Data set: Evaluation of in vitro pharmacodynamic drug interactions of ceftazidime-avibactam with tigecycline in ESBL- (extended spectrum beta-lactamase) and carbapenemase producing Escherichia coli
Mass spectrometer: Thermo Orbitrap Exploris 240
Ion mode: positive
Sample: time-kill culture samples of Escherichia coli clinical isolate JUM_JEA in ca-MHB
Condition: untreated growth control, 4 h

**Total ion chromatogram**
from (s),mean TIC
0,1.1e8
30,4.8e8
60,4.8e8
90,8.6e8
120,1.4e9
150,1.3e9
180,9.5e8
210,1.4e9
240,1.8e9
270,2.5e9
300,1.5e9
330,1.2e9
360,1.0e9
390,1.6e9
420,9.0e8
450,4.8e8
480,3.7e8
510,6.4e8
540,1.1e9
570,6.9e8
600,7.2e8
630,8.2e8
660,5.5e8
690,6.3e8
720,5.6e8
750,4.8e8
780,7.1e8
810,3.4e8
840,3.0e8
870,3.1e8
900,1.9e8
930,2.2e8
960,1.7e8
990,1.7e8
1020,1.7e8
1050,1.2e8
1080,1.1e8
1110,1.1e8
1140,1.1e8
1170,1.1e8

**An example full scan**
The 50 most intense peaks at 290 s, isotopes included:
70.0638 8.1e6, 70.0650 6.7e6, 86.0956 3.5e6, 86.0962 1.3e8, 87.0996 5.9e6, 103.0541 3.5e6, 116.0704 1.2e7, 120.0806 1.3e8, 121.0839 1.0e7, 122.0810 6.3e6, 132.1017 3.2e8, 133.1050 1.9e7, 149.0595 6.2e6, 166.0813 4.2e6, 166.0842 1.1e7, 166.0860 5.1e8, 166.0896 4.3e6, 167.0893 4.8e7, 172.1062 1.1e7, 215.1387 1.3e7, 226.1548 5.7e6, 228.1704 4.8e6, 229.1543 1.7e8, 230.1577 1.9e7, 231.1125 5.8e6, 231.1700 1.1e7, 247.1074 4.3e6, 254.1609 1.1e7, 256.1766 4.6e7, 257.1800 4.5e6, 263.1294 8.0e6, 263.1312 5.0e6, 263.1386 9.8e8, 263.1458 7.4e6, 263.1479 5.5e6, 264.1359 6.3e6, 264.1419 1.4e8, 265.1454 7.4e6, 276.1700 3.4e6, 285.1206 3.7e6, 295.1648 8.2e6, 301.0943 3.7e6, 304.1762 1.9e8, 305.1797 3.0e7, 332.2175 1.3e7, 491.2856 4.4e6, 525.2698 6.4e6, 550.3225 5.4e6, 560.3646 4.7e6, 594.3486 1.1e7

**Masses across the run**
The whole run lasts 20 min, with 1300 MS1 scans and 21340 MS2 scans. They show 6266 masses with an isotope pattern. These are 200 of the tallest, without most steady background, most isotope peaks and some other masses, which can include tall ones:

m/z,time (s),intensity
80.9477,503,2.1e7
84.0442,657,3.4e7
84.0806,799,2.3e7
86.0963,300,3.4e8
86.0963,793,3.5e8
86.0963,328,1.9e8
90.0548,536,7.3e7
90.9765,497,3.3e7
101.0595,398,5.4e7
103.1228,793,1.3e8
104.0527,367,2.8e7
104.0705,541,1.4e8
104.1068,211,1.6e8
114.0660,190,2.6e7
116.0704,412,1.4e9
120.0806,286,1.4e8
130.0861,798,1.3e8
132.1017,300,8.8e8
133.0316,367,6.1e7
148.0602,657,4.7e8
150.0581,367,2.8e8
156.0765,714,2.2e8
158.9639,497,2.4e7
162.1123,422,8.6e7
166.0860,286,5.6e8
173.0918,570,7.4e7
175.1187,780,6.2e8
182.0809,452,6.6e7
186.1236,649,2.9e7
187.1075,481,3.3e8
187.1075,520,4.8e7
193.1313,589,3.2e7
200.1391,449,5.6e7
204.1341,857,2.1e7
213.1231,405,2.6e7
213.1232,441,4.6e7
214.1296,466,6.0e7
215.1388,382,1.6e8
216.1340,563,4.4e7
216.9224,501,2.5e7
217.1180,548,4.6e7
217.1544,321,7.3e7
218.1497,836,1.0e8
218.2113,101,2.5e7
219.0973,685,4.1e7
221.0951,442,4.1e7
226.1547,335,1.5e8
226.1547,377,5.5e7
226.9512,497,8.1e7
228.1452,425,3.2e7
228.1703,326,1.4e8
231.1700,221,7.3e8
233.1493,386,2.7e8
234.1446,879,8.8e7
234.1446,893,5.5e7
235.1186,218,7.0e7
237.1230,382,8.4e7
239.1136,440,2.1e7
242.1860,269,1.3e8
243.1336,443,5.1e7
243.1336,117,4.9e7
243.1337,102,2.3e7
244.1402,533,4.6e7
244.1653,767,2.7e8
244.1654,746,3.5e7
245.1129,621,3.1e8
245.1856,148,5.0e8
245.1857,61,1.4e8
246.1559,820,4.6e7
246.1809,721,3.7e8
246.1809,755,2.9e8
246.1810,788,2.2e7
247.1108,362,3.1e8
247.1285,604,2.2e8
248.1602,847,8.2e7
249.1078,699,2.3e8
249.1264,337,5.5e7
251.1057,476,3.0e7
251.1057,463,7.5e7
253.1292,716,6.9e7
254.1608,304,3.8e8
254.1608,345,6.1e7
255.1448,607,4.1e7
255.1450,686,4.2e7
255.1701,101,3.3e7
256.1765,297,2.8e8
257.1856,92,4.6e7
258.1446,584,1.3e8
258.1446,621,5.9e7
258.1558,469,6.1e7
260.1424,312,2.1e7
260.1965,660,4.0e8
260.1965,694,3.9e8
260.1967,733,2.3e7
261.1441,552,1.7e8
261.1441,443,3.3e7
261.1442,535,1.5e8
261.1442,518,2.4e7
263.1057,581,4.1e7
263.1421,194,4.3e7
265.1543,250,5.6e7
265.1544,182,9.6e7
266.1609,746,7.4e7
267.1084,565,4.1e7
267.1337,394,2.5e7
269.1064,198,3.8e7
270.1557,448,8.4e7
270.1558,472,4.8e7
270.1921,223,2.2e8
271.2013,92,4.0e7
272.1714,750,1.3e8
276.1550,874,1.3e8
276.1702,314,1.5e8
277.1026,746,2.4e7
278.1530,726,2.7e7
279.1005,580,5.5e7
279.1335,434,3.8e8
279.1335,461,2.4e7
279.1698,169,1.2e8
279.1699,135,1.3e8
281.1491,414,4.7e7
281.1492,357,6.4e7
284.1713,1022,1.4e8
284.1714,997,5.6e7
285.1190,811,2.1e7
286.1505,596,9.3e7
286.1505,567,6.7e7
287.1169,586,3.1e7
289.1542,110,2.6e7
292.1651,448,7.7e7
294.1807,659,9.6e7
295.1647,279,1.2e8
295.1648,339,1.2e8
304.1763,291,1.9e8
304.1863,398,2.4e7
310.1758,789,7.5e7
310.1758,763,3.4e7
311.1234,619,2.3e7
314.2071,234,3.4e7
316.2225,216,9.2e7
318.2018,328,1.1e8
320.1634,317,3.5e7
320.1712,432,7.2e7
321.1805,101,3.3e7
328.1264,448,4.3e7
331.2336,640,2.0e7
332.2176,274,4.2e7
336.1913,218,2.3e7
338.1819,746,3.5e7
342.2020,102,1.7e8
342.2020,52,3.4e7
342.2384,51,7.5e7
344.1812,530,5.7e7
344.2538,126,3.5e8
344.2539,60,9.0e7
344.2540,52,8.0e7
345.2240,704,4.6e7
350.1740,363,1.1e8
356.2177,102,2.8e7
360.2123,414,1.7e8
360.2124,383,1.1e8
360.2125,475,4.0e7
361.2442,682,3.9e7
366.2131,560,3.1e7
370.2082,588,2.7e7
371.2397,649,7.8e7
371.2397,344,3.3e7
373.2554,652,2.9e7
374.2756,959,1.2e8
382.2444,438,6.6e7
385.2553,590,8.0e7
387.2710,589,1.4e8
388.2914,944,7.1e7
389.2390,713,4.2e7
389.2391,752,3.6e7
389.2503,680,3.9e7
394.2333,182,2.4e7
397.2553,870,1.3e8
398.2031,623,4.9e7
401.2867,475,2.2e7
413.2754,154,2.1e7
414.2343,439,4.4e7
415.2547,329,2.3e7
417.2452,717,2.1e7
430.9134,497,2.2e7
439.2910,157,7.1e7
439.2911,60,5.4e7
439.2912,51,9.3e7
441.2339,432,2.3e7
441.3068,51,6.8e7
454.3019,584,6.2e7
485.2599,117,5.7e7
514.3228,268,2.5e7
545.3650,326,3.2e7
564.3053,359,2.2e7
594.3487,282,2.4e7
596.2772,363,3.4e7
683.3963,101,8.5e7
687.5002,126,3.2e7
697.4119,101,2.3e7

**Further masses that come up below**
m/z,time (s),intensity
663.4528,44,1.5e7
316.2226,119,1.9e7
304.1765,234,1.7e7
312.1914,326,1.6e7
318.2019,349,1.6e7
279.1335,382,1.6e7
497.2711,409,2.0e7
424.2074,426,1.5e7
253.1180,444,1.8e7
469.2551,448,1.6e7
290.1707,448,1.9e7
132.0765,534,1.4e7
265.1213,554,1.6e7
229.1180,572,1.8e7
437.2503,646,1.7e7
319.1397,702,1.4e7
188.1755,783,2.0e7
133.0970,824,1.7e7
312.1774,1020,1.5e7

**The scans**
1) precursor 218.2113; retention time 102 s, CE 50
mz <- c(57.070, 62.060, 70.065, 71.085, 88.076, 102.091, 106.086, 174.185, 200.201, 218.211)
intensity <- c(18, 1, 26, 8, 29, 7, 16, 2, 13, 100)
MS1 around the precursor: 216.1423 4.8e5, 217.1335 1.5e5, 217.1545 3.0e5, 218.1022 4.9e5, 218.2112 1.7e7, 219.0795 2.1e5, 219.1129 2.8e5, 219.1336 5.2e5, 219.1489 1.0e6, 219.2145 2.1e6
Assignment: [M+H]+ of C12H27NO2; best candidate, uncertain: 2-[2-hydroxyethyl(octyl)amino]ethanol, CCCCCCCCN(CCO)CCO. Estimated probability 0.60. Class: Organonitrogen compounds.
Candidates, with the chance of each: 2-[2-hydroxyethyl(octyl)amino]ethanol, CCCCCCCCN(CCO)CCO as [M+H]+, p=0.60; Dodecanoic acid, CCCCCCCCCCCC(=O)O as [M+NH4]+, p=0.07; none of these, p=0.33
Fragment ions: m/z 218.211 precursor; m/z 200.201 C12H26NO+ (H2O lost); m/z 174.185 C10H24NO+ (C2H4O lost); m/z 106.086 C4H12NO2+; m/z 102.091 C5H12NO+; m/z 88.076 C4H10NO+; m/z 71.085 C5H11+; m/z 70.065 C4H8N+; m/z 62.060 C2H8NO+; m/z 57.070 C4H9+

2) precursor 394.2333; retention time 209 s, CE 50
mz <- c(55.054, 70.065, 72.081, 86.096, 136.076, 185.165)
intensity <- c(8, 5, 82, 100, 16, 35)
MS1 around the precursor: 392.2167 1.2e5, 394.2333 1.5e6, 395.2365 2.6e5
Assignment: [M+H]+ of C20H31N3O5; a weak lead is Leu-Val-Tyr, CC(C)CC(N)C(=O)NC(C(=O)NC(Cc1ccc(O)cc1)C(=O)O)C(C)C or something close to it. Estimated probability 0.53.
Candidates for C20H31N3O5 [M+H]+, with the chance of each: Leu-Val-Tyr, CC(C)CC(N)C(=O)NC(C(=O)NC(Cc1ccc(O)cc1)C(=O)O)C(C)C, p=0.41; Ile-Val-Tyr, CCC(C)C(N)C(=O)NC(C(=O)NC(Cc1ccc(O)cc1)C(=O)O)C(C)C, p=0.12; none of these, p=0.47
Fragment ions: m/z 185.165 C10H21N2O+; m/z 136.076 C8H10NO+; m/z 86.096 C5H12N+; m/z 72.081 C4H10N+; m/z 70.065 C4H8N+; m/z 55.054 C4H7+

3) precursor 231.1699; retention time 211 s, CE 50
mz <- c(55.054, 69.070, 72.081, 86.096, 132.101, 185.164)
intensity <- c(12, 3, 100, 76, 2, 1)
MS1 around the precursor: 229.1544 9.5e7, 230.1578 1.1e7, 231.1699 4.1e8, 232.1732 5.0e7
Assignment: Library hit: ValylIsoleucine; C11H22N2O3; [M+H]+; CCC(C)C(NC(=O)C(N)C(C)C)C(=O)O. Isomers are not excluded. Belongs to Carboxylic acids and derivatives.
Fragment ions: m/z 185.164 C10H21N2O+ (CH2O2 lost); m/z 132.101 C6H14NO2+ (C5H9NO lost); m/z 86.096 C5H12N+; m/z 72.081 C4H10N+; m/z 55.054 C4H7+

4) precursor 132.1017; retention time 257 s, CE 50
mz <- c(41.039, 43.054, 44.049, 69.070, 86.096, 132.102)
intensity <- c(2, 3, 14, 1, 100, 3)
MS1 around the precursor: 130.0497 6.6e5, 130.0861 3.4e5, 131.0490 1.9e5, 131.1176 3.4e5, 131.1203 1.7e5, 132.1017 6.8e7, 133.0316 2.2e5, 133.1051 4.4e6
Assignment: Level 3: C6H13NO2 | [M+H]+ | Leucine or isomer | CC(C)CC(N)C(=O)O Alternative with the same formula: Norleucine (CCCCC(N)C(=O)O).
Fragment ions: m/z 132.102 precursor; m/z 86.096 C5H12N+ (CH2O2 lost); m/z 69.070 C5H9+ (CH5NO2 lost); m/z 44.049 C2H6N+ (C4H8O2 lost); m/z 43.054 C3H7+ (C3H7NO2 lost); m/z 41.039 C3H5+ (C3H9NO2 lost)

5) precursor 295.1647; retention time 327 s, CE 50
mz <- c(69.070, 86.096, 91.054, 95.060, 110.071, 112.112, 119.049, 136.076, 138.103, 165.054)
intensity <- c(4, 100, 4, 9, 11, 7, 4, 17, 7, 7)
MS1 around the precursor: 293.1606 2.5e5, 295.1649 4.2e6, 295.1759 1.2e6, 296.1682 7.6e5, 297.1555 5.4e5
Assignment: [M+H]+ of C15H22N2O4: H-Leu-Tyr-OH, CC(C)CC(N)C(=O)NC(Cc1ccc(O)cc1)C(=O)O, or an isomer much like it. Estimated probability 0.90. Class: Carboxylic acids and derivatives.
Candidates for C15H22N2O4 [M+H]+, with the chance of each: H-Leu-Tyr-OH, CC(C)CC(N)C(=O)NC(Cc1ccc(O)cc1)C(=O)O, p=0.29; Ile-Tyr, CCC(C)C(N)C(=O)NC(Cc1ccc(O)cc1)C(=O)O, p=0.14; none of these, p=0.57
Fragment ions: m/z 165.054 C9H9O3+; m/z 136.076 C8H10NO+; m/z 112.112 C7H14N+; m/z 95.060 C5H7N2+; m/z 91.054 C7H7+; m/z 86.096 C5H12N+; m/z 69.070 C5H9+

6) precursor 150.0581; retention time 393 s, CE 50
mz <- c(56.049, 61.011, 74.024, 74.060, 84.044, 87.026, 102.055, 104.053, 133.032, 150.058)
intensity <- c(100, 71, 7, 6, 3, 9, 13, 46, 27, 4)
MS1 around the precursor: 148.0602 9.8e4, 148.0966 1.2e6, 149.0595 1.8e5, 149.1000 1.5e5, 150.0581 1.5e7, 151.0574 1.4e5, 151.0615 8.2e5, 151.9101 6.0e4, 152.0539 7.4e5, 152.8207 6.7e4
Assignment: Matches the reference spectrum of Methionine. Formula C5H11NO2S, ion [M+H]+, structure CSCCC(N)C(=O)O.
Fragment ions: m/z 150.058 precursor; m/z 133.032 C5H9O2S+ (NH3 lost); m/z 104.053 C4H10NS+ (CH2O2 lost); m/z 102.055 C4H8NO2+ (CH4S lost); m/z 87.026 C4H7S+ (CH5NO2 lost); m/z 84.044 C4H6NO+; m/z 74.060 C3H8NO+ (C2H4OS lost); m/z 74.024 C2H4NO2+ (C3H8S lost); m/z 61.011 C2H5S+ (C3H7NO2 lost); m/z 56.049 C3H6N+ (C2H6O2S lost)

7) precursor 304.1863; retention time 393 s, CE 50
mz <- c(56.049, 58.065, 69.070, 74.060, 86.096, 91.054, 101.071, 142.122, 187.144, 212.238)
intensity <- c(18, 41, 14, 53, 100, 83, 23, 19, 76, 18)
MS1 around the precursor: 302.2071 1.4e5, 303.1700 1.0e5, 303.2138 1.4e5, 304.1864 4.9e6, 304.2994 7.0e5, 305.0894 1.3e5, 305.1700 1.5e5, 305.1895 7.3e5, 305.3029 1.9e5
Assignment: [M+H]+ of C13H25N3O5; a weak lead is Thr-Ile-Ala, CCC(C)C(NC(=O)C(N)C(C)O)C(=O)NC(C)C(=O)O or something close to it. Estimated probability 0.61.
Fragment ions: m/z 187.144 C9H19N2O2+; m/z 142.122 C8H16NO+; m/z 101.071 C4H9N2O+; m/z 91.054 C7H7+; m/z 86.096 C5H12N+; m/z 74.060 C3H8NO+; m/z 69.070 C5H9+; m/z 58.065 C3H8N+; m/z 56.049 C3H6N+

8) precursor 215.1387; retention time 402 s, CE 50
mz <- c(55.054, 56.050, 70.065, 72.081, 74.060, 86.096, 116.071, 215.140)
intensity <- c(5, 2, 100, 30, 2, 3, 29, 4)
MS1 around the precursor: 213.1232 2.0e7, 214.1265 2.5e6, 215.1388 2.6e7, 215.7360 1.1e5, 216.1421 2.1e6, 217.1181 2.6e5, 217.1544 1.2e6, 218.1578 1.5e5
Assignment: Neutral formula C10H18N2O3 ([M+H]+); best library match H-Pro-Val-OH, SMILES CC(C)C(NC(=O)C1CCCN1)C(=O)O. (Organic acids and derivatives > Carboxylic acids and derivatives).
Fragment ions: m/z 215.140 precursor; m/z 116.071 C5H10NO2+ (piece *NC(C(=O)O)C(C)C); m/z 86.096 C5H12N+; m/z 74.060 C3H8NO+; m/z 72.081 C4H10N+ valine immonium; m/z 70.065 C4H8N+ pyrrolinium (proline/pyrrolidine immonium); m/z 55.054 C4H7+

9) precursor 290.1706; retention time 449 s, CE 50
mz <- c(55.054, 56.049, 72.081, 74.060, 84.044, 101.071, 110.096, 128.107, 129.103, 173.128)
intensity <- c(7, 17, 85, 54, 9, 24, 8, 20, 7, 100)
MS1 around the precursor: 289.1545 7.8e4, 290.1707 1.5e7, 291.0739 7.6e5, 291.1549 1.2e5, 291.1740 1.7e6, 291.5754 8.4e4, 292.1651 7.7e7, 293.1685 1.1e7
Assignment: [M+H]+ of C12H23N3O5; a weak lead is Thr-Val-Ala, CC(NC(=O)C(NC(=O)C(N)C(C)O)C(C)C)C(=O)O or something close to it. Estimated probability 0.61.
Fragment ions: m/z 173.128 C8H17N2O2+; m/z 129.103 C6H13N2O+; m/z 128.107 C7H14NO+; m/z 110.096 C7H12N+; m/z 101.071 C4H9N2O+; m/z 84.044 C4H6NO+; m/z 74.060 C3H8NO+; m/z 72.081 C4H10N+; m/z 56.049 C3H6N+; m/z 55.054 C4H7+

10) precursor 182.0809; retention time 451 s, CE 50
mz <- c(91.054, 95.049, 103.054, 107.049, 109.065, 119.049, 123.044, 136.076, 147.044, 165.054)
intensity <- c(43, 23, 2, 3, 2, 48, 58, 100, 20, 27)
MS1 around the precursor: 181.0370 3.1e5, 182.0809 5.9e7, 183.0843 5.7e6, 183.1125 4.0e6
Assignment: [M+H]+ of Tyrosine (C9H11NO3); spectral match. O=C(O)C(N)Cc1ccc(O)cc1. (Organic acids and derivatives / Carboxylic acids and derivatives).
Fragment ions: m/z 165.054 C9H9O3+ (NH3 lost); m/z 147.044 C9H7O2+ (H2O + NH3 lost); m/z 136.076 C8H10NO+ (CH2O2 lost); m/z 123.044 C7H7O2+ (C2H5NO lost); m/z 119.049 C8H7O+ (CH5NO2 lost); m/z 109.065 C7H9O+ (C2H3NO2 lost); m/z 107.049 C7H7O+ (C2H5NO2 lost); m/z 103.054 C8H7+ (CH5NO3 lost); m/z 95.049 C6H7O+ (C3H5NO2 lost); m/z 91.054 C7H7+ (C2H5NO3 lost)

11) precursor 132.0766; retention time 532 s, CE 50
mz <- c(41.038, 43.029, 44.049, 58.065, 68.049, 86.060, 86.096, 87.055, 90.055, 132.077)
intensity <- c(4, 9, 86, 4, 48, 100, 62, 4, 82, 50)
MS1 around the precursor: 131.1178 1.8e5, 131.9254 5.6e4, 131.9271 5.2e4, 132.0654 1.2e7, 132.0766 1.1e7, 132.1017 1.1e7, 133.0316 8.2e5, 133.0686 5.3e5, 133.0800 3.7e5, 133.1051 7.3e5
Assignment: Level 3: C4H9N3O2 | [M+H]+ | Creatine or isomer | CN(CC(=O)O)C(=N)N.
Fragment ions: m/z 132.077 precursor; m/z 90.055 C3H8NO2+ (CH2N2 lost); m/z 87.055 C3H7N2O+ (CH3NO lost); m/z 58.065 C3H8N+ (CH2N2O2 lost)

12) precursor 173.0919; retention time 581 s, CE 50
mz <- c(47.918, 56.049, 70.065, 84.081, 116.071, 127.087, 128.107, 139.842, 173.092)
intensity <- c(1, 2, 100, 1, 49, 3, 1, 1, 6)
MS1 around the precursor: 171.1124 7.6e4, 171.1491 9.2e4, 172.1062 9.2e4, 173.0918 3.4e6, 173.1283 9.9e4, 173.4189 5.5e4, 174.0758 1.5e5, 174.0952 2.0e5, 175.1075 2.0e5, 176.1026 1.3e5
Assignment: [M+H]+ of C7H12N2O3: Glycyl-L-proline, NCC(=O)N1CCCC1C(=O)O, or an isomer much like it. Estimated probability 0.95. Class: Carboxylic acids and derivatives.
Fragment ions: m/z 173.092 precursor; m/z 116.071 C5H10NO2+ (C2H3NO lost); m/z 70.065 C4H8N+

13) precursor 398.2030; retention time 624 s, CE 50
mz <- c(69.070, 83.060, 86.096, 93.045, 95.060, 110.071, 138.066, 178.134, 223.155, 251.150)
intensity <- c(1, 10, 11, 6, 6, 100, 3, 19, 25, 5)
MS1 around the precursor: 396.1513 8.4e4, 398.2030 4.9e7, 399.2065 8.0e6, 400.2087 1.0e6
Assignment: [M+H]+ of C17H27N5O6; a weak lead is CCC(C)C(NC(=O)C(N)Cc1cnc[nH]1)C(=O)NC(CCC(=O)O)C(=O)O or something close to it. Estimated probability 0.52. Class: Polypeptides.
Candidates for C17H27N5O6 [M+H]+, with the chance of each: CCC(C)C(NC(=O)C(N)Cc1cnc[nH]1)C(=O)NC(CCC(=O)O)C(=O)O, p=0.40; CC(C)CC(NC(=O)C(N)Cc1cnc[nH]1)C(=O)NC(CCC(=O)O)C(=O)O, p=0.08; none of these, p=0.52
Fragment ions: m/z 251.150 C12H19N4O2+; m/z 223.155 C11H19N4O+; m/z 178.134 C10H16N3+; m/z 110.071 C5H8N3+; m/z 95.060 C5H7N2+; m/z 93.045 C5H5N2+; m/z 86.096 C5H12N+; m/z 83.060 C4H7N2+

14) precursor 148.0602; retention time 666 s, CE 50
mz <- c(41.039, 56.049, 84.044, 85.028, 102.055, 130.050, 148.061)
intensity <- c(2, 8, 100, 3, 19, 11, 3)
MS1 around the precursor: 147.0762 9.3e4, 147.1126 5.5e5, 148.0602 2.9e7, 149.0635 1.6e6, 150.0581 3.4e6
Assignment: glutamic acid, C5H9NO4, [M+H]+, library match (level 2). SMILES NC(CCC(=O)O)C(=O)O.
Fragment ions: m/z 148.061 precursor; m/z 130.050 C5H8NO3+ (H2O lost); m/z 102.055 C4H8NO2+ (CH2O2 lost); m/z 85.028 C4H5O2+ (CH5NO2 lost); m/z 84.044 C4H6NO+ (CH2O2 + H2O lost); m/z 56.049 C3H6N+ (C2H4O4 lost)

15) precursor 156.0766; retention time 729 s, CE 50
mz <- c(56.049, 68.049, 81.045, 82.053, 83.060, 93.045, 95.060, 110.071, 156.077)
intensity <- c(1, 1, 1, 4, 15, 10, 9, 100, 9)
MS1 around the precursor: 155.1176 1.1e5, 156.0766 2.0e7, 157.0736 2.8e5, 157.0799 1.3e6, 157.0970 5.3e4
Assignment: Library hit: histidine; C6H9N3O2; [M+H]+; NC(Cc1cnc[nH]1)C(=O)O.
Fragment ions: m/z 156.077 precursor; m/z 110.071 C5H8N3+ histidine immonium; m/z 95.060 C5H7N2+ (CH3NO2 lost); m/z 93.045 C5H5N2+ (CH5NO2 lost); m/z 83.060 C4H7N2+ (piece *Cc1cnc[nH]1); m/z 81.045 C4H5N2+ (piece *Cc1cnc[nH]1); m/z 68.049 C4H6N+ (C2H4N2O2 lost); m/z 56.049 C3H6N+

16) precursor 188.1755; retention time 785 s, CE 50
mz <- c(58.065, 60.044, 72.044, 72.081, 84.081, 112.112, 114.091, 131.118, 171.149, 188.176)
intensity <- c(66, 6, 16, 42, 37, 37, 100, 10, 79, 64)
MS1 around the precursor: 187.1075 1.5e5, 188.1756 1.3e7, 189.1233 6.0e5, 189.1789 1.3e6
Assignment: Neutral formula C9H21N3O ([M+H]+); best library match N8-Acetylspermidine, SMILES CC(O)=NCCCCNCCCN.
Fragment ions: m/z 188.176 precursor; m/z 171.149 C9H19N2O+ (NH3 lost); m/z 131.118 C6H15N2O+ (piece *NCCCCN=C(C)O); m/z 114.091 C6H12NO+ (piece *CCCCN=C(C)O); m/z 112.112 C7H14N+ (C2H8N2O lost); m/z 84.081 C5H10N+; m/z 72.081 C4H10N+; m/z 72.044 C3H6NO+; m/z 60.044 C2H6NO+; m/z 58.065 C3H8N+

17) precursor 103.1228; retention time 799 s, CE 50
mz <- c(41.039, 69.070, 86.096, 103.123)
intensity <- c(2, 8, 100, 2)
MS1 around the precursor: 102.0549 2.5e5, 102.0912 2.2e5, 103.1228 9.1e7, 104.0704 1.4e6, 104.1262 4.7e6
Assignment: [M+H]+ of C5H14N2: Cadaverine, NCCCCCN. Estimated probability 0.91. Class: Organonitrogen compounds.
Candidates for C5H14N2 [M+H]+, with the chance of each: Cadaverine, NCCCCCN, p=0.91; none of these, p=0.09
Fragment ions: m/z 103.123 precursor; m/z 86.096 C5H12N+ (NH3 lost)

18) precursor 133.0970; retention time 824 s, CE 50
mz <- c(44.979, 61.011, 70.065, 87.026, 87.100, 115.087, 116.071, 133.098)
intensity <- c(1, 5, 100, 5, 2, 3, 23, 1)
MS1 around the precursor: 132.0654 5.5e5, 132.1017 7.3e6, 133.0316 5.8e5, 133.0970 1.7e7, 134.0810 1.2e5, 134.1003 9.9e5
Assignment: [M+H]+ of C5H12N2O2, probably Ornithine, NCCCC(N)C(=O)O. Estimated probability 0.83.
Candidates for C5H12N2O2 [M+H]+, with the chance of each: Ornithine, NCCCC(N)C(=O)O, p=0.83; none of these, p=0.17
Fragment ions: m/z 133.098 precursor; m/z 116.071 C5H10NO2+ (NH3 lost); m/z 70.065 C4H8N+ (CH5NO2 lost)

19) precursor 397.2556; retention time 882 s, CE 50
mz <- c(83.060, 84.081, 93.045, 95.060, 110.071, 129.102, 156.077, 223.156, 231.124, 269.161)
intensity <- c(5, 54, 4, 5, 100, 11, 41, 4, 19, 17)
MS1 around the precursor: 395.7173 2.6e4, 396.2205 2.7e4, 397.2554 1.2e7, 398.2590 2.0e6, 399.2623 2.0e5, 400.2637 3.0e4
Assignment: [M+H]+ of C18H32N6O4; a weak lead is CC(C)CC(NC(=O)C(Cc1cnc[nH]1)NC(=O)C(N)CCCCN)C(=O)O or something close to it. Estimated probability 0.53.
Fragment ions: m/z 269.161 C12H21N4O3+; m/z 223.156 C11H19N4O+; m/z 156.077 C6H10N3O2+; m/z 129.102 C6H13N2O+; m/z 110.071 C5H8N3+; m/z 95.060 C5H7N2+; m/z 84.081 C5H10N+; m/z 83.060 C4H7N2+

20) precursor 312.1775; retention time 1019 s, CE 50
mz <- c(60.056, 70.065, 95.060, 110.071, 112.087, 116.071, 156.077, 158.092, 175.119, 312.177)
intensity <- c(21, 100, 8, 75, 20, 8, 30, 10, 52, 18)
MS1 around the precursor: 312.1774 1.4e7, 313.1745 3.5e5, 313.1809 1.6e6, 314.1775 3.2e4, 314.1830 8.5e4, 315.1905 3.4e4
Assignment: [M+H]+ of C12H21N7O3; a weak lead is arginylhistidine, N=C(N)NCCCC(N)C(=O)NC(Cc1cnc[nH]1)C(=O)O or something close to it. Estimated probability 0.51. Class: Carboxylic acids and derivatives.
Candidates for C12H21N7O3 [M+H]+, with the chance of each: arginylhistidine, N=C(N)NCCCC(N)C(=O)NC(Cc1cnc[nH]1)C(=O)O, p=0.32; histidylarginine, NC(N)=NCCCC(NC(=O)C(N)Cc1cnc[nH]1)C(=O)O, p=0.05; none of these, p=0.63
Fragment ions: m/z 312.177 precursor; m/z 175.119 C6H15N4O2+; m/z 158.092 C6H12N3O2+; m/z 156.077 C6H10N3O2+; m/z 116.071 C5H10NO2+; m/z 112.087 C5H10N3+; m/z 110.071 C5H8N3+; m/z 95.060 C5H7N2+; m/z 70.065 C4H8N+

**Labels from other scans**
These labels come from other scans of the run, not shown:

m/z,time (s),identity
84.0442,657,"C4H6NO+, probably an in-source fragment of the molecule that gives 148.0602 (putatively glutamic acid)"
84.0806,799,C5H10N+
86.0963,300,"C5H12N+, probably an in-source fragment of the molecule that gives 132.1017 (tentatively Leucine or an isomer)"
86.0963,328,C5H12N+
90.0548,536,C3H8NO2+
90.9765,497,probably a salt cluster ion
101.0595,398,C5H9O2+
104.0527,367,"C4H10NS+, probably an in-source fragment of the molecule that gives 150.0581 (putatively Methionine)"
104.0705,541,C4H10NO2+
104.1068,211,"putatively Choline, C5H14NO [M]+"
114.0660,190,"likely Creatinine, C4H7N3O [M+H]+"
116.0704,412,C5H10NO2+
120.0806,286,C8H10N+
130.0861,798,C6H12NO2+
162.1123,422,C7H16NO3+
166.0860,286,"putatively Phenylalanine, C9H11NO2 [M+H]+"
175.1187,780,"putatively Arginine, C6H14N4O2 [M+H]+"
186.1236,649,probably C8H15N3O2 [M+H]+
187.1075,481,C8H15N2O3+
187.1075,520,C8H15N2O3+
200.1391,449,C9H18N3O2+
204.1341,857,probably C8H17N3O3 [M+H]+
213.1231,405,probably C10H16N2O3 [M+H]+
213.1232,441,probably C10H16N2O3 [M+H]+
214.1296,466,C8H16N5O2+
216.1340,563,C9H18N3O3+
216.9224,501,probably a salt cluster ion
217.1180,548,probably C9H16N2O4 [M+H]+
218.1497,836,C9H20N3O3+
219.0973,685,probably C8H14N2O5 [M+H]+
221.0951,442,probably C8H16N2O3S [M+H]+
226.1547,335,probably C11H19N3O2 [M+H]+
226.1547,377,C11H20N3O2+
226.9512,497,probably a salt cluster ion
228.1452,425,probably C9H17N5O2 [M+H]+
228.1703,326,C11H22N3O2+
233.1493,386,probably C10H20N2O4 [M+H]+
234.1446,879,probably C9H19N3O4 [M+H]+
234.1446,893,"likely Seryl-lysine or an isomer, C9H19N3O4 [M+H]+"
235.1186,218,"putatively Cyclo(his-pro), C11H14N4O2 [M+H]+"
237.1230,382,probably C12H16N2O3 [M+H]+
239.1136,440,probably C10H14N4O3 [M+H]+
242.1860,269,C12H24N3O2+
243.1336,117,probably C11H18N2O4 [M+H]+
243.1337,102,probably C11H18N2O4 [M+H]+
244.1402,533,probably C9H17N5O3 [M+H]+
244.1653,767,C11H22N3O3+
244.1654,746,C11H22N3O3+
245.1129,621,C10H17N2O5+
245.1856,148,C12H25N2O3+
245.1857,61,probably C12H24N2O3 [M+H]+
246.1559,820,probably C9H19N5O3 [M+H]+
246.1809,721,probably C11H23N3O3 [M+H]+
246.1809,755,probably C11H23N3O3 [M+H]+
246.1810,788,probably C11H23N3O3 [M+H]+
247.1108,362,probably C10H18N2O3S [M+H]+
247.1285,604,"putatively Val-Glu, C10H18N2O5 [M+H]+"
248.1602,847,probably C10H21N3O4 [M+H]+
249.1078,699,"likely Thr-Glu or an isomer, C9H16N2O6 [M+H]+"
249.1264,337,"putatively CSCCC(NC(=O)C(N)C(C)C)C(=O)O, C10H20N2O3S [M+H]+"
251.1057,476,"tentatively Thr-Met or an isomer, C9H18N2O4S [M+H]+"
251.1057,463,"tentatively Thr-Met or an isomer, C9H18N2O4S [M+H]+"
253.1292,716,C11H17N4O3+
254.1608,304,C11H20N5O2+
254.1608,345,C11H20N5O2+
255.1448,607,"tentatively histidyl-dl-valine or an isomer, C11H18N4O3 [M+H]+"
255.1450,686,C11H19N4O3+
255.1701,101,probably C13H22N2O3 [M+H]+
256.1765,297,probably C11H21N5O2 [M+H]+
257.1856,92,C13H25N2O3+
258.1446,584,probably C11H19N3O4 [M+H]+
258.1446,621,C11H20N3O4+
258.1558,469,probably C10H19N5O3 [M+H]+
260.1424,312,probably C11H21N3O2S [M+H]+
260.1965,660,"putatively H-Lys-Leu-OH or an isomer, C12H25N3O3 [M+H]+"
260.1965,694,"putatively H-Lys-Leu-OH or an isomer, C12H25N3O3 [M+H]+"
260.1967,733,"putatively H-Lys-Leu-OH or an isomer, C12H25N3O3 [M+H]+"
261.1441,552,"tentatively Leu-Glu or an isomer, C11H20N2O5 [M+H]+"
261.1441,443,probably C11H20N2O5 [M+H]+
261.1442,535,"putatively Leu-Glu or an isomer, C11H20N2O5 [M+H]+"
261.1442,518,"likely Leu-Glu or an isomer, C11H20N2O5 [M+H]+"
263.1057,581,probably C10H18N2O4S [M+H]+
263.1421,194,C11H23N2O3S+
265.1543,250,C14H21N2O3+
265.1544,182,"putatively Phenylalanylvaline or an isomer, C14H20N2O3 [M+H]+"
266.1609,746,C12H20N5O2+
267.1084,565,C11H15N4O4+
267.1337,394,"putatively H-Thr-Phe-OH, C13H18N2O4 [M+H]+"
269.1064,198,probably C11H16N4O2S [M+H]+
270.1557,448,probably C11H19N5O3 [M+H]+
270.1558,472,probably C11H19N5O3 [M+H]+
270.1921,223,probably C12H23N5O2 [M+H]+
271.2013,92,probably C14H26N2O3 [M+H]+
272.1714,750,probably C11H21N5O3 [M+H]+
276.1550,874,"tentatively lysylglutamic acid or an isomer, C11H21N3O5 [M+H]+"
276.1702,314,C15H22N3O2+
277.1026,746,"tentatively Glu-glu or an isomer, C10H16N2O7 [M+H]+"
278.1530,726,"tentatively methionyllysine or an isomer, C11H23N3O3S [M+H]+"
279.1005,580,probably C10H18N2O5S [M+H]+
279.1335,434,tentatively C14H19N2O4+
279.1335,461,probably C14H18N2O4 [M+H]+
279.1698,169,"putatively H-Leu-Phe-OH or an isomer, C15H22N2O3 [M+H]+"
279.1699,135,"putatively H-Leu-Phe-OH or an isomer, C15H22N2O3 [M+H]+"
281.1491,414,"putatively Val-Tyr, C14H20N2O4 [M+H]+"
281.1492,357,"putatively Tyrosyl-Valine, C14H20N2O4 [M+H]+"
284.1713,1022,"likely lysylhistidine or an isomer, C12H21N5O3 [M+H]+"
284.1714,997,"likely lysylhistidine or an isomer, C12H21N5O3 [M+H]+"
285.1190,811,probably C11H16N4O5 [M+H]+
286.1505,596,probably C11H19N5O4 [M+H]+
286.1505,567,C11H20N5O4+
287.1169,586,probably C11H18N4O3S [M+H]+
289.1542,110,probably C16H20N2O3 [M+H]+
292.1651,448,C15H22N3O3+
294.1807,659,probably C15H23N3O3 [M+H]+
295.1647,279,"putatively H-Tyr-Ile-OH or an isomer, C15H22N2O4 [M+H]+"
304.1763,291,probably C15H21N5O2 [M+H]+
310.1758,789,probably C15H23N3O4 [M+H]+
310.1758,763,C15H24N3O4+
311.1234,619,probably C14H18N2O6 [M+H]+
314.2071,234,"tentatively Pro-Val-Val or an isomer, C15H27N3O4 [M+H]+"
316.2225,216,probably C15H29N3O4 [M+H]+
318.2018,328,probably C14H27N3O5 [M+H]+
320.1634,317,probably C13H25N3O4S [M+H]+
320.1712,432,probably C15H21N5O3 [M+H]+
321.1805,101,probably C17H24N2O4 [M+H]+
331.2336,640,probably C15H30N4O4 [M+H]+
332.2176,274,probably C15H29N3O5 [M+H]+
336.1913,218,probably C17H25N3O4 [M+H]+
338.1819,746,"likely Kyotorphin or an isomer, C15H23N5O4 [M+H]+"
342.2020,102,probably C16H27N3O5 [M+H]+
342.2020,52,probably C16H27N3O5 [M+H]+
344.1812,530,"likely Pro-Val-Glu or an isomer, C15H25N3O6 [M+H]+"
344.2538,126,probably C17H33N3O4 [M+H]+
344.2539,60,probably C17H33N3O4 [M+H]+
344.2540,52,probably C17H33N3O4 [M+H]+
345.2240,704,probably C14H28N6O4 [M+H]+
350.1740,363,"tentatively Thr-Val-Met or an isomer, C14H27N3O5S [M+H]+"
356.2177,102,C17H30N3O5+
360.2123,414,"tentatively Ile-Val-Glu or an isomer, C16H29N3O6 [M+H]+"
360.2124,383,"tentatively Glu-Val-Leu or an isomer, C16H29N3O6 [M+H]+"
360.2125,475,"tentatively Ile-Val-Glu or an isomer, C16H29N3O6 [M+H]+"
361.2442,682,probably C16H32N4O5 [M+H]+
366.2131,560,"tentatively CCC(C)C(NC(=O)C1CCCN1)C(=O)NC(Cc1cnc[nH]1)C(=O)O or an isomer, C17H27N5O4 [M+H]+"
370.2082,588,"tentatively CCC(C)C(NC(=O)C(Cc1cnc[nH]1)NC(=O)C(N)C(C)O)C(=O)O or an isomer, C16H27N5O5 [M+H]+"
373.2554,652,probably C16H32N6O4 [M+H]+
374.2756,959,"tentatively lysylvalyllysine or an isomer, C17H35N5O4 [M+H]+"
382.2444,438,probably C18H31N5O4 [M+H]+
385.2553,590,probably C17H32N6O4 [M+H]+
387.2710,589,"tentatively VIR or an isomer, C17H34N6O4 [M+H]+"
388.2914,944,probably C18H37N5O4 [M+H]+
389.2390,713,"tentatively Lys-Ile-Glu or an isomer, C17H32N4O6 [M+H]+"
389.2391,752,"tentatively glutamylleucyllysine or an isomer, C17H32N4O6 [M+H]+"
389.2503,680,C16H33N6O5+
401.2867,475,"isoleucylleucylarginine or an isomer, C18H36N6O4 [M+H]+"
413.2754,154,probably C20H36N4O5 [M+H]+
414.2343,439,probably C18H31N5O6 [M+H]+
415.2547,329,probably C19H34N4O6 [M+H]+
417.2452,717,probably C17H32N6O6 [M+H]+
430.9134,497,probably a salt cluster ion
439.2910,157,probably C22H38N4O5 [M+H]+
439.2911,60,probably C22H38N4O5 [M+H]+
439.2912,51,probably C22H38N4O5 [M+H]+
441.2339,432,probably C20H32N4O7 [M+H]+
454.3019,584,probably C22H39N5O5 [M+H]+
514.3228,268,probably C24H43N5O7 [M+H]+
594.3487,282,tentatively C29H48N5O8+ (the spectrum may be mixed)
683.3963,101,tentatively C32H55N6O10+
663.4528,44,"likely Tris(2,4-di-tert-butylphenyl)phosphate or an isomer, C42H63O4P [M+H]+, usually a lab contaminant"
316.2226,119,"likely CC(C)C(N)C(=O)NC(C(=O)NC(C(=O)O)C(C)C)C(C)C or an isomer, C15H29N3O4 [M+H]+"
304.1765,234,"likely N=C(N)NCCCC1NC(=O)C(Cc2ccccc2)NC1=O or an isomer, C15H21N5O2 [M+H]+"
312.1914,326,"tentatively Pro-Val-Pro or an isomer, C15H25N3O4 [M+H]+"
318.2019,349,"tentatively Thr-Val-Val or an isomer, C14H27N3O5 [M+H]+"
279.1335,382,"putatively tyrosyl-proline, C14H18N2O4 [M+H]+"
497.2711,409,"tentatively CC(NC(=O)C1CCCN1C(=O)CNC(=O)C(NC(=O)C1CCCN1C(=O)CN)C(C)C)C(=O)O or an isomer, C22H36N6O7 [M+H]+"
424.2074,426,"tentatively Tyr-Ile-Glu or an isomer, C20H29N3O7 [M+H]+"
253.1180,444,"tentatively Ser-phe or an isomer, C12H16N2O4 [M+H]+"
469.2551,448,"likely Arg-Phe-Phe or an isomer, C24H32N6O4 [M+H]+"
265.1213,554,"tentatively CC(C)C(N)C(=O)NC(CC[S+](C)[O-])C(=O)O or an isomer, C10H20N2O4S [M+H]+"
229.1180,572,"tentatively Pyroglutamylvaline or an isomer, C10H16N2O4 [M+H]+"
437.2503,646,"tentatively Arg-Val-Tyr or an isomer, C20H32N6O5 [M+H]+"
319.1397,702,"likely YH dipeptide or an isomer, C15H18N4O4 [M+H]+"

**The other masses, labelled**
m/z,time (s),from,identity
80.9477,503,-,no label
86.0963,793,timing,probably [M+H-NH3]+ of the molecule that gives 103.1228 (Cadaverine)
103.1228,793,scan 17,"Cadaverine, C5H14N2 [M+H]+"
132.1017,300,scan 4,"tentatively Leucine or an isomer, C6H13NO2 [M+H]+"
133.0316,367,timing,probably [M+H-NH3]+ of the molecule that gives 150.0581 (putatively Methionine)
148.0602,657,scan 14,"putatively glutamic acid, C5H9NO4 [M+H]+"
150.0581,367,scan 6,"putatively Methionine, C5H11NO2S [M+H]+"
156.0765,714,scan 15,"putatively histidine, C6H9N3O2 [M+H]+"
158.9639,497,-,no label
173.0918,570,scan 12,"Glycyl-L-proline or an isomer, C7H12N2O3 [M+H]+"
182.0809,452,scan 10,"putatively Tyrosine, C9H11NO3 [M+H]+"
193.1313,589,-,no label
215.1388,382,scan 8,"putatively H-Pro-Val-OH, C10H18N2O3 [M+H]+"
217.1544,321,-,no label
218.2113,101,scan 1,"tentatively 2-[2-hydroxyethyl(octyl)amino]ethanol, C12H27NO2 [M+H]+, usually a lab contaminant"
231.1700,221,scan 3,"putatively ValylIsoleucine or an isomer, C11H22N2O3 [M+H]+"
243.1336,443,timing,probably [M+H-H2O]+ of the molecule that gives 261.1441 (C11H20N2O5)
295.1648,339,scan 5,"H-Leu-Tyr-OH or an isomer, C15H22N2O4 [M+H]+"
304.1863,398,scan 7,"tentatively Thr-Ile-Ala or an isomer, C13H25N3O5 [M+H]+"
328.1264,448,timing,probably [M+K]+ of the molecule that gives 290.1707 (tentatively Thr-Val-Ala or an isomer)
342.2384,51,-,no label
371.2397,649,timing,probably [2M+H]+ of the molecule that gives 186.1236 (C8H15N3O2)
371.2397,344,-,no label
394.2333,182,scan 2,"tentatively Leu-Val-Tyr or an isomer, C20H31N3O5 [M+H]+"
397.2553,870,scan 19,"tentatively CC(C)CC(NC(=O)C(Cc1cnc[nH]1)NC(=O)C(N)CCCCN)C(=O)O or an isomer, C18H32N6O4 [M+H]+"
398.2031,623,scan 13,"tentatively CCC(C)C(NC(=O)C(N)Cc1cnc[nH]1)C(=O)NC(CCC(=O)O)C(=O)O or an isomer, C17H27N5O6 [M+H]+"
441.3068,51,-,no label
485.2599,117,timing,probably [2M+H]+ of the molecule that gives 243.1336 (C11H18N2O4)
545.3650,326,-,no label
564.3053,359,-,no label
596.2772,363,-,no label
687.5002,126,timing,probably [2M+H]+ of the molecule that gives 344.2538 (C17H33N3O4)
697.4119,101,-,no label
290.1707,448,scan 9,"tentatively Thr-Val-Ala or an isomer, C12H23N3O5 [M+H]+"
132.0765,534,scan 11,"tentatively Creatine or an isomer, C4H9N3O2 [M+H]+"
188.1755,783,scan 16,"putatively N8-Acetylspermidine, C9H21N3O [M+H]+"
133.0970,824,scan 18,"likely Ornithine, C5H12N2O2 [M+H]+"
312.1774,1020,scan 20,"tentatively arginylhistidine or an isomer, C12H21N7O3 [M+H]+"

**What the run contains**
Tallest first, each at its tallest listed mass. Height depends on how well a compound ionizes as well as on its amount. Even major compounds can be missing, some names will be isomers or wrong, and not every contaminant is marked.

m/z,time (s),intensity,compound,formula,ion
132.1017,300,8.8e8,tentatively Leucine or an isomer,C6H13NO2,[M+H]+
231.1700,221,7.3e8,putatively ValylIsoleucine or an isomer,C11H22N2O3,[M+H]+
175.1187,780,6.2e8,putatively Arginine,C6H14N4O2,[M+H]+
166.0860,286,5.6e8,putatively Phenylalanine,C9H11NO2,[M+H]+
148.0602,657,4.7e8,putatively glutamic acid,C5H9NO4,[M+H]+
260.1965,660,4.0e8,putatively H-Lys-Leu-OH or an isomer,C12H25N3O3,[M+H]+
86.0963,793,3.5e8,Cadaverine,C5H14N2,probably [M+H-NH3]+
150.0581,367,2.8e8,putatively Methionine,C5H11NO2S,[M+H]+
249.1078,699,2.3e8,likely Thr-Glu or an isomer,C9H16N2O6,[M+H]+
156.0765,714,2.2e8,putatively histidine,C6H9N3O2,[M+H]+
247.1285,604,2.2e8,putatively Val-Glu,C10H18N2O5,[M+H]+
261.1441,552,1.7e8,tentatively Leu-Glu or an isomer,C11H20N2O5,[M+H]+
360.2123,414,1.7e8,tentatively Ile-Val-Glu or an isomer,C16H29N3O6,[M+H]+
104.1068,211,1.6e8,putatively Choline,C5H14NO,[M]+
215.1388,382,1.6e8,putatively H-Pro-Val-OH,C10H18N2O3,[M+H]+
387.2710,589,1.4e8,tentatively VIR or an isomer,C17H34N6O4,[M+H]+
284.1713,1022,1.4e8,likely lysylhistidine or an isomer,C12H21N5O3,[M+H]+
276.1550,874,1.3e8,tentatively lysylglutamic acid or an isomer,C11H21N3O5,[M+H]+
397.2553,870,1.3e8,tentatively CC(C)CC(NC(=O)C(Cc1cnc[nH]1)NC(=O)C(N)CCCCN)C(=O)O or an isomer,C18H32N6O4,[M+H]+
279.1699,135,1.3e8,putatively H-Leu-Phe-OH or an isomer,C15H22N2O3,[M+H]+
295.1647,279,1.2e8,putatively H-Tyr-Ile-OH or an isomer,C15H22N2O4,[M+H]+
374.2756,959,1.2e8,tentatively lysylvalyllysine or an isomer,C17H35N5O4,[M+H]+
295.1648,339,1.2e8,H-Leu-Tyr-OH or an isomer,C15H22N2O4,[M+H]+
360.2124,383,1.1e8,tentatively Glu-Val-Leu or an isomer,C16H29N3O6,[M+H]+
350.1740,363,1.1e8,tentatively Thr-Val-Met or an isomer,C14H27N3O5S,[M+H]+
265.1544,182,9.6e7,putatively Phenylalanylvaline or an isomer,C14H20N2O3,[M+H]+
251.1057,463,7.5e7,tentatively Thr-Met or an isomer,C9H18N2O4S,[M+H]+
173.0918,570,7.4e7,Glycyl-L-proline or an isomer,C7H12N2O3,[M+H]+
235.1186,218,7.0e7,putatively Cyclo(his-pro),C11H14N4O2,[M+H]+
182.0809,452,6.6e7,putatively Tyrosine,C9H11NO3,[M+H]+
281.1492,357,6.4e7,putatively Tyrosyl-Valine,C14H20N2O4,[M+H]+
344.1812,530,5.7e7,likely Pro-Val-Glu or an isomer,C15H25N3O6,[M+H]+
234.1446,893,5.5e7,likely Seryl-lysine or an isomer,C9H19N3O4,[M+H]+
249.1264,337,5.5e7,putatively CSCCC(NC(=O)C(N)C(C)C)C(=O)O,C10H20N2O3S,[M+H]+
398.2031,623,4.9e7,tentatively CCC(C)C(NC(=O)C(N)Cc1cnc[nH]1)C(=O)NC(CCC(=O)O)C(=O)O or an isomer,C17H27N5O6,[M+H]+
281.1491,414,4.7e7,putatively Val-Tyr,C14H20N2O4,[M+H]+
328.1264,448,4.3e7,tentatively Thr-Val-Ala or an isomer,C12H23N3O5,probably [M+K]+
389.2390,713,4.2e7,tentatively Lys-Ile-Glu or an isomer,C17H32N4O6,[M+H]+
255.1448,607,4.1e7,tentatively histidyl-dl-valine or an isomer,C11H18N4O3,[M+H]+
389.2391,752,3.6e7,tentatively glutamylleucyllysine or an isomer,C17H32N4O6,[M+H]+
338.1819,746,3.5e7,likely Kyotorphin or an isomer,C15H23N5O4,[M+H]+
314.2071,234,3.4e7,tentatively Pro-Val-Val or an isomer,C15H27N3O4,[M+H]+
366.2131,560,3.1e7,tentatively CCC(C)C(NC(=O)C1CCCN1)C(=O)NC(Cc1cnc[nH]1)C(=O)O or an isomer,C17H27N5O4,[M+H]+
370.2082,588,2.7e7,tentatively CCC(C)C(NC(=O)C(Cc1cnc[nH]1)NC(=O)C(N)C(C)O)C(=O)O or an isomer,C16H27N5O5,[M+H]+
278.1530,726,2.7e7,tentatively methionyllysine or an isomer,C11H23N3O3S,[M+H]+
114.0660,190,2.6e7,likely Creatinine,C4H7N3O,[M+H]+
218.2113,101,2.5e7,"tentatively 2-[2-hydroxyethyl(octyl)amino]ethanol, usually a lab contaminant",C12H27NO2,[M+H]+
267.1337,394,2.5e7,putatively H-Thr-Phe-OH,C13H18N2O4,[M+H]+
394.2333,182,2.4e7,tentatively Leu-Val-Tyr or an isomer,C20H31N3O5,[M+H]+
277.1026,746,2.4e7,tentatively Glu-glu or an isomer,C10H16N2O7,[M+H]+
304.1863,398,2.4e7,tentatively Thr-Ile-Ala or an isomer,C13H25N3O5,[M+H]+
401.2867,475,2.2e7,isoleucylleucylarginine or an isomer,C18H36N6O4,[M+H]+
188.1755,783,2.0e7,putatively N8-Acetylspermidine,C9H21N3O,[M+H]+
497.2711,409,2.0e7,tentatively CC(NC(=O)C1CCCN1C(=O)CNC(=O)C(NC(=O)C1CCCN1C(=O)CN)C(C)C)C(=O)O or an isomer,C22H36N6O7,[M+H]+
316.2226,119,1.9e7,likely CC(C)C(N)C(=O)NC(C(=O)NC(C(=O)O)C(C)C)C(C)C or an isomer,C15H29N3O4,[M+H]+
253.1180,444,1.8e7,tentatively Ser-phe or an isomer,C12H16N2O4,[M+H]+
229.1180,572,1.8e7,tentatively Pyroglutamylvaline or an isomer,C10H16N2O4,[M+H]+
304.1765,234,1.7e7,likely N=C(N)NCCCC1NC(=O)C(Cc2ccccc2)NC1=O or an isomer,C15H21N5O2,[M+H]+
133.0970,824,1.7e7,likely Ornithine,C5H12N2O2,[M+H]+
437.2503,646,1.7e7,tentatively Arg-Val-Tyr or an isomer,C20H32N6O5,[M+H]+
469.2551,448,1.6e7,likely Arg-Phe-Phe or an isomer,C24H32N6O4,[M+H]+
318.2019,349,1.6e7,tentatively Thr-Val-Val or an isomer,C14H27N3O5,[M+H]+
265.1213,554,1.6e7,tentatively CC(C)C(N)C(=O)NC(CC[S+](C)[O-])C(=O)O or an isomer,C10H20N2O4S,[M+H]+
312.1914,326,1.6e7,tentatively Pro-Val-Pro or an isomer,C15H25N3O4,[M+H]+
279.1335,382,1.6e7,putatively tyrosyl-proline,C14H18N2O4,[M+H]+
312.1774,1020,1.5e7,tentatively arginylhistidine or an isomer,C12H21N7O3,[M+H]+
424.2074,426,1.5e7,tentatively Tyr-Ile-Glu or an isomer,C20H29N3O7,[M+H]+
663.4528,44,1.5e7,"likely Tris(2,4-di-tert-butylphenyl)phosphate or an isomer, usually a lab contaminant",C42H63O4P,[M+H]+
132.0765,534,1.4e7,tentatively Creatine or an isomer,C4H9N3O2,[M+H]+
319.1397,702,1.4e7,likely YH dipeptide or an isomer,C15H18N4O4,[M+H]+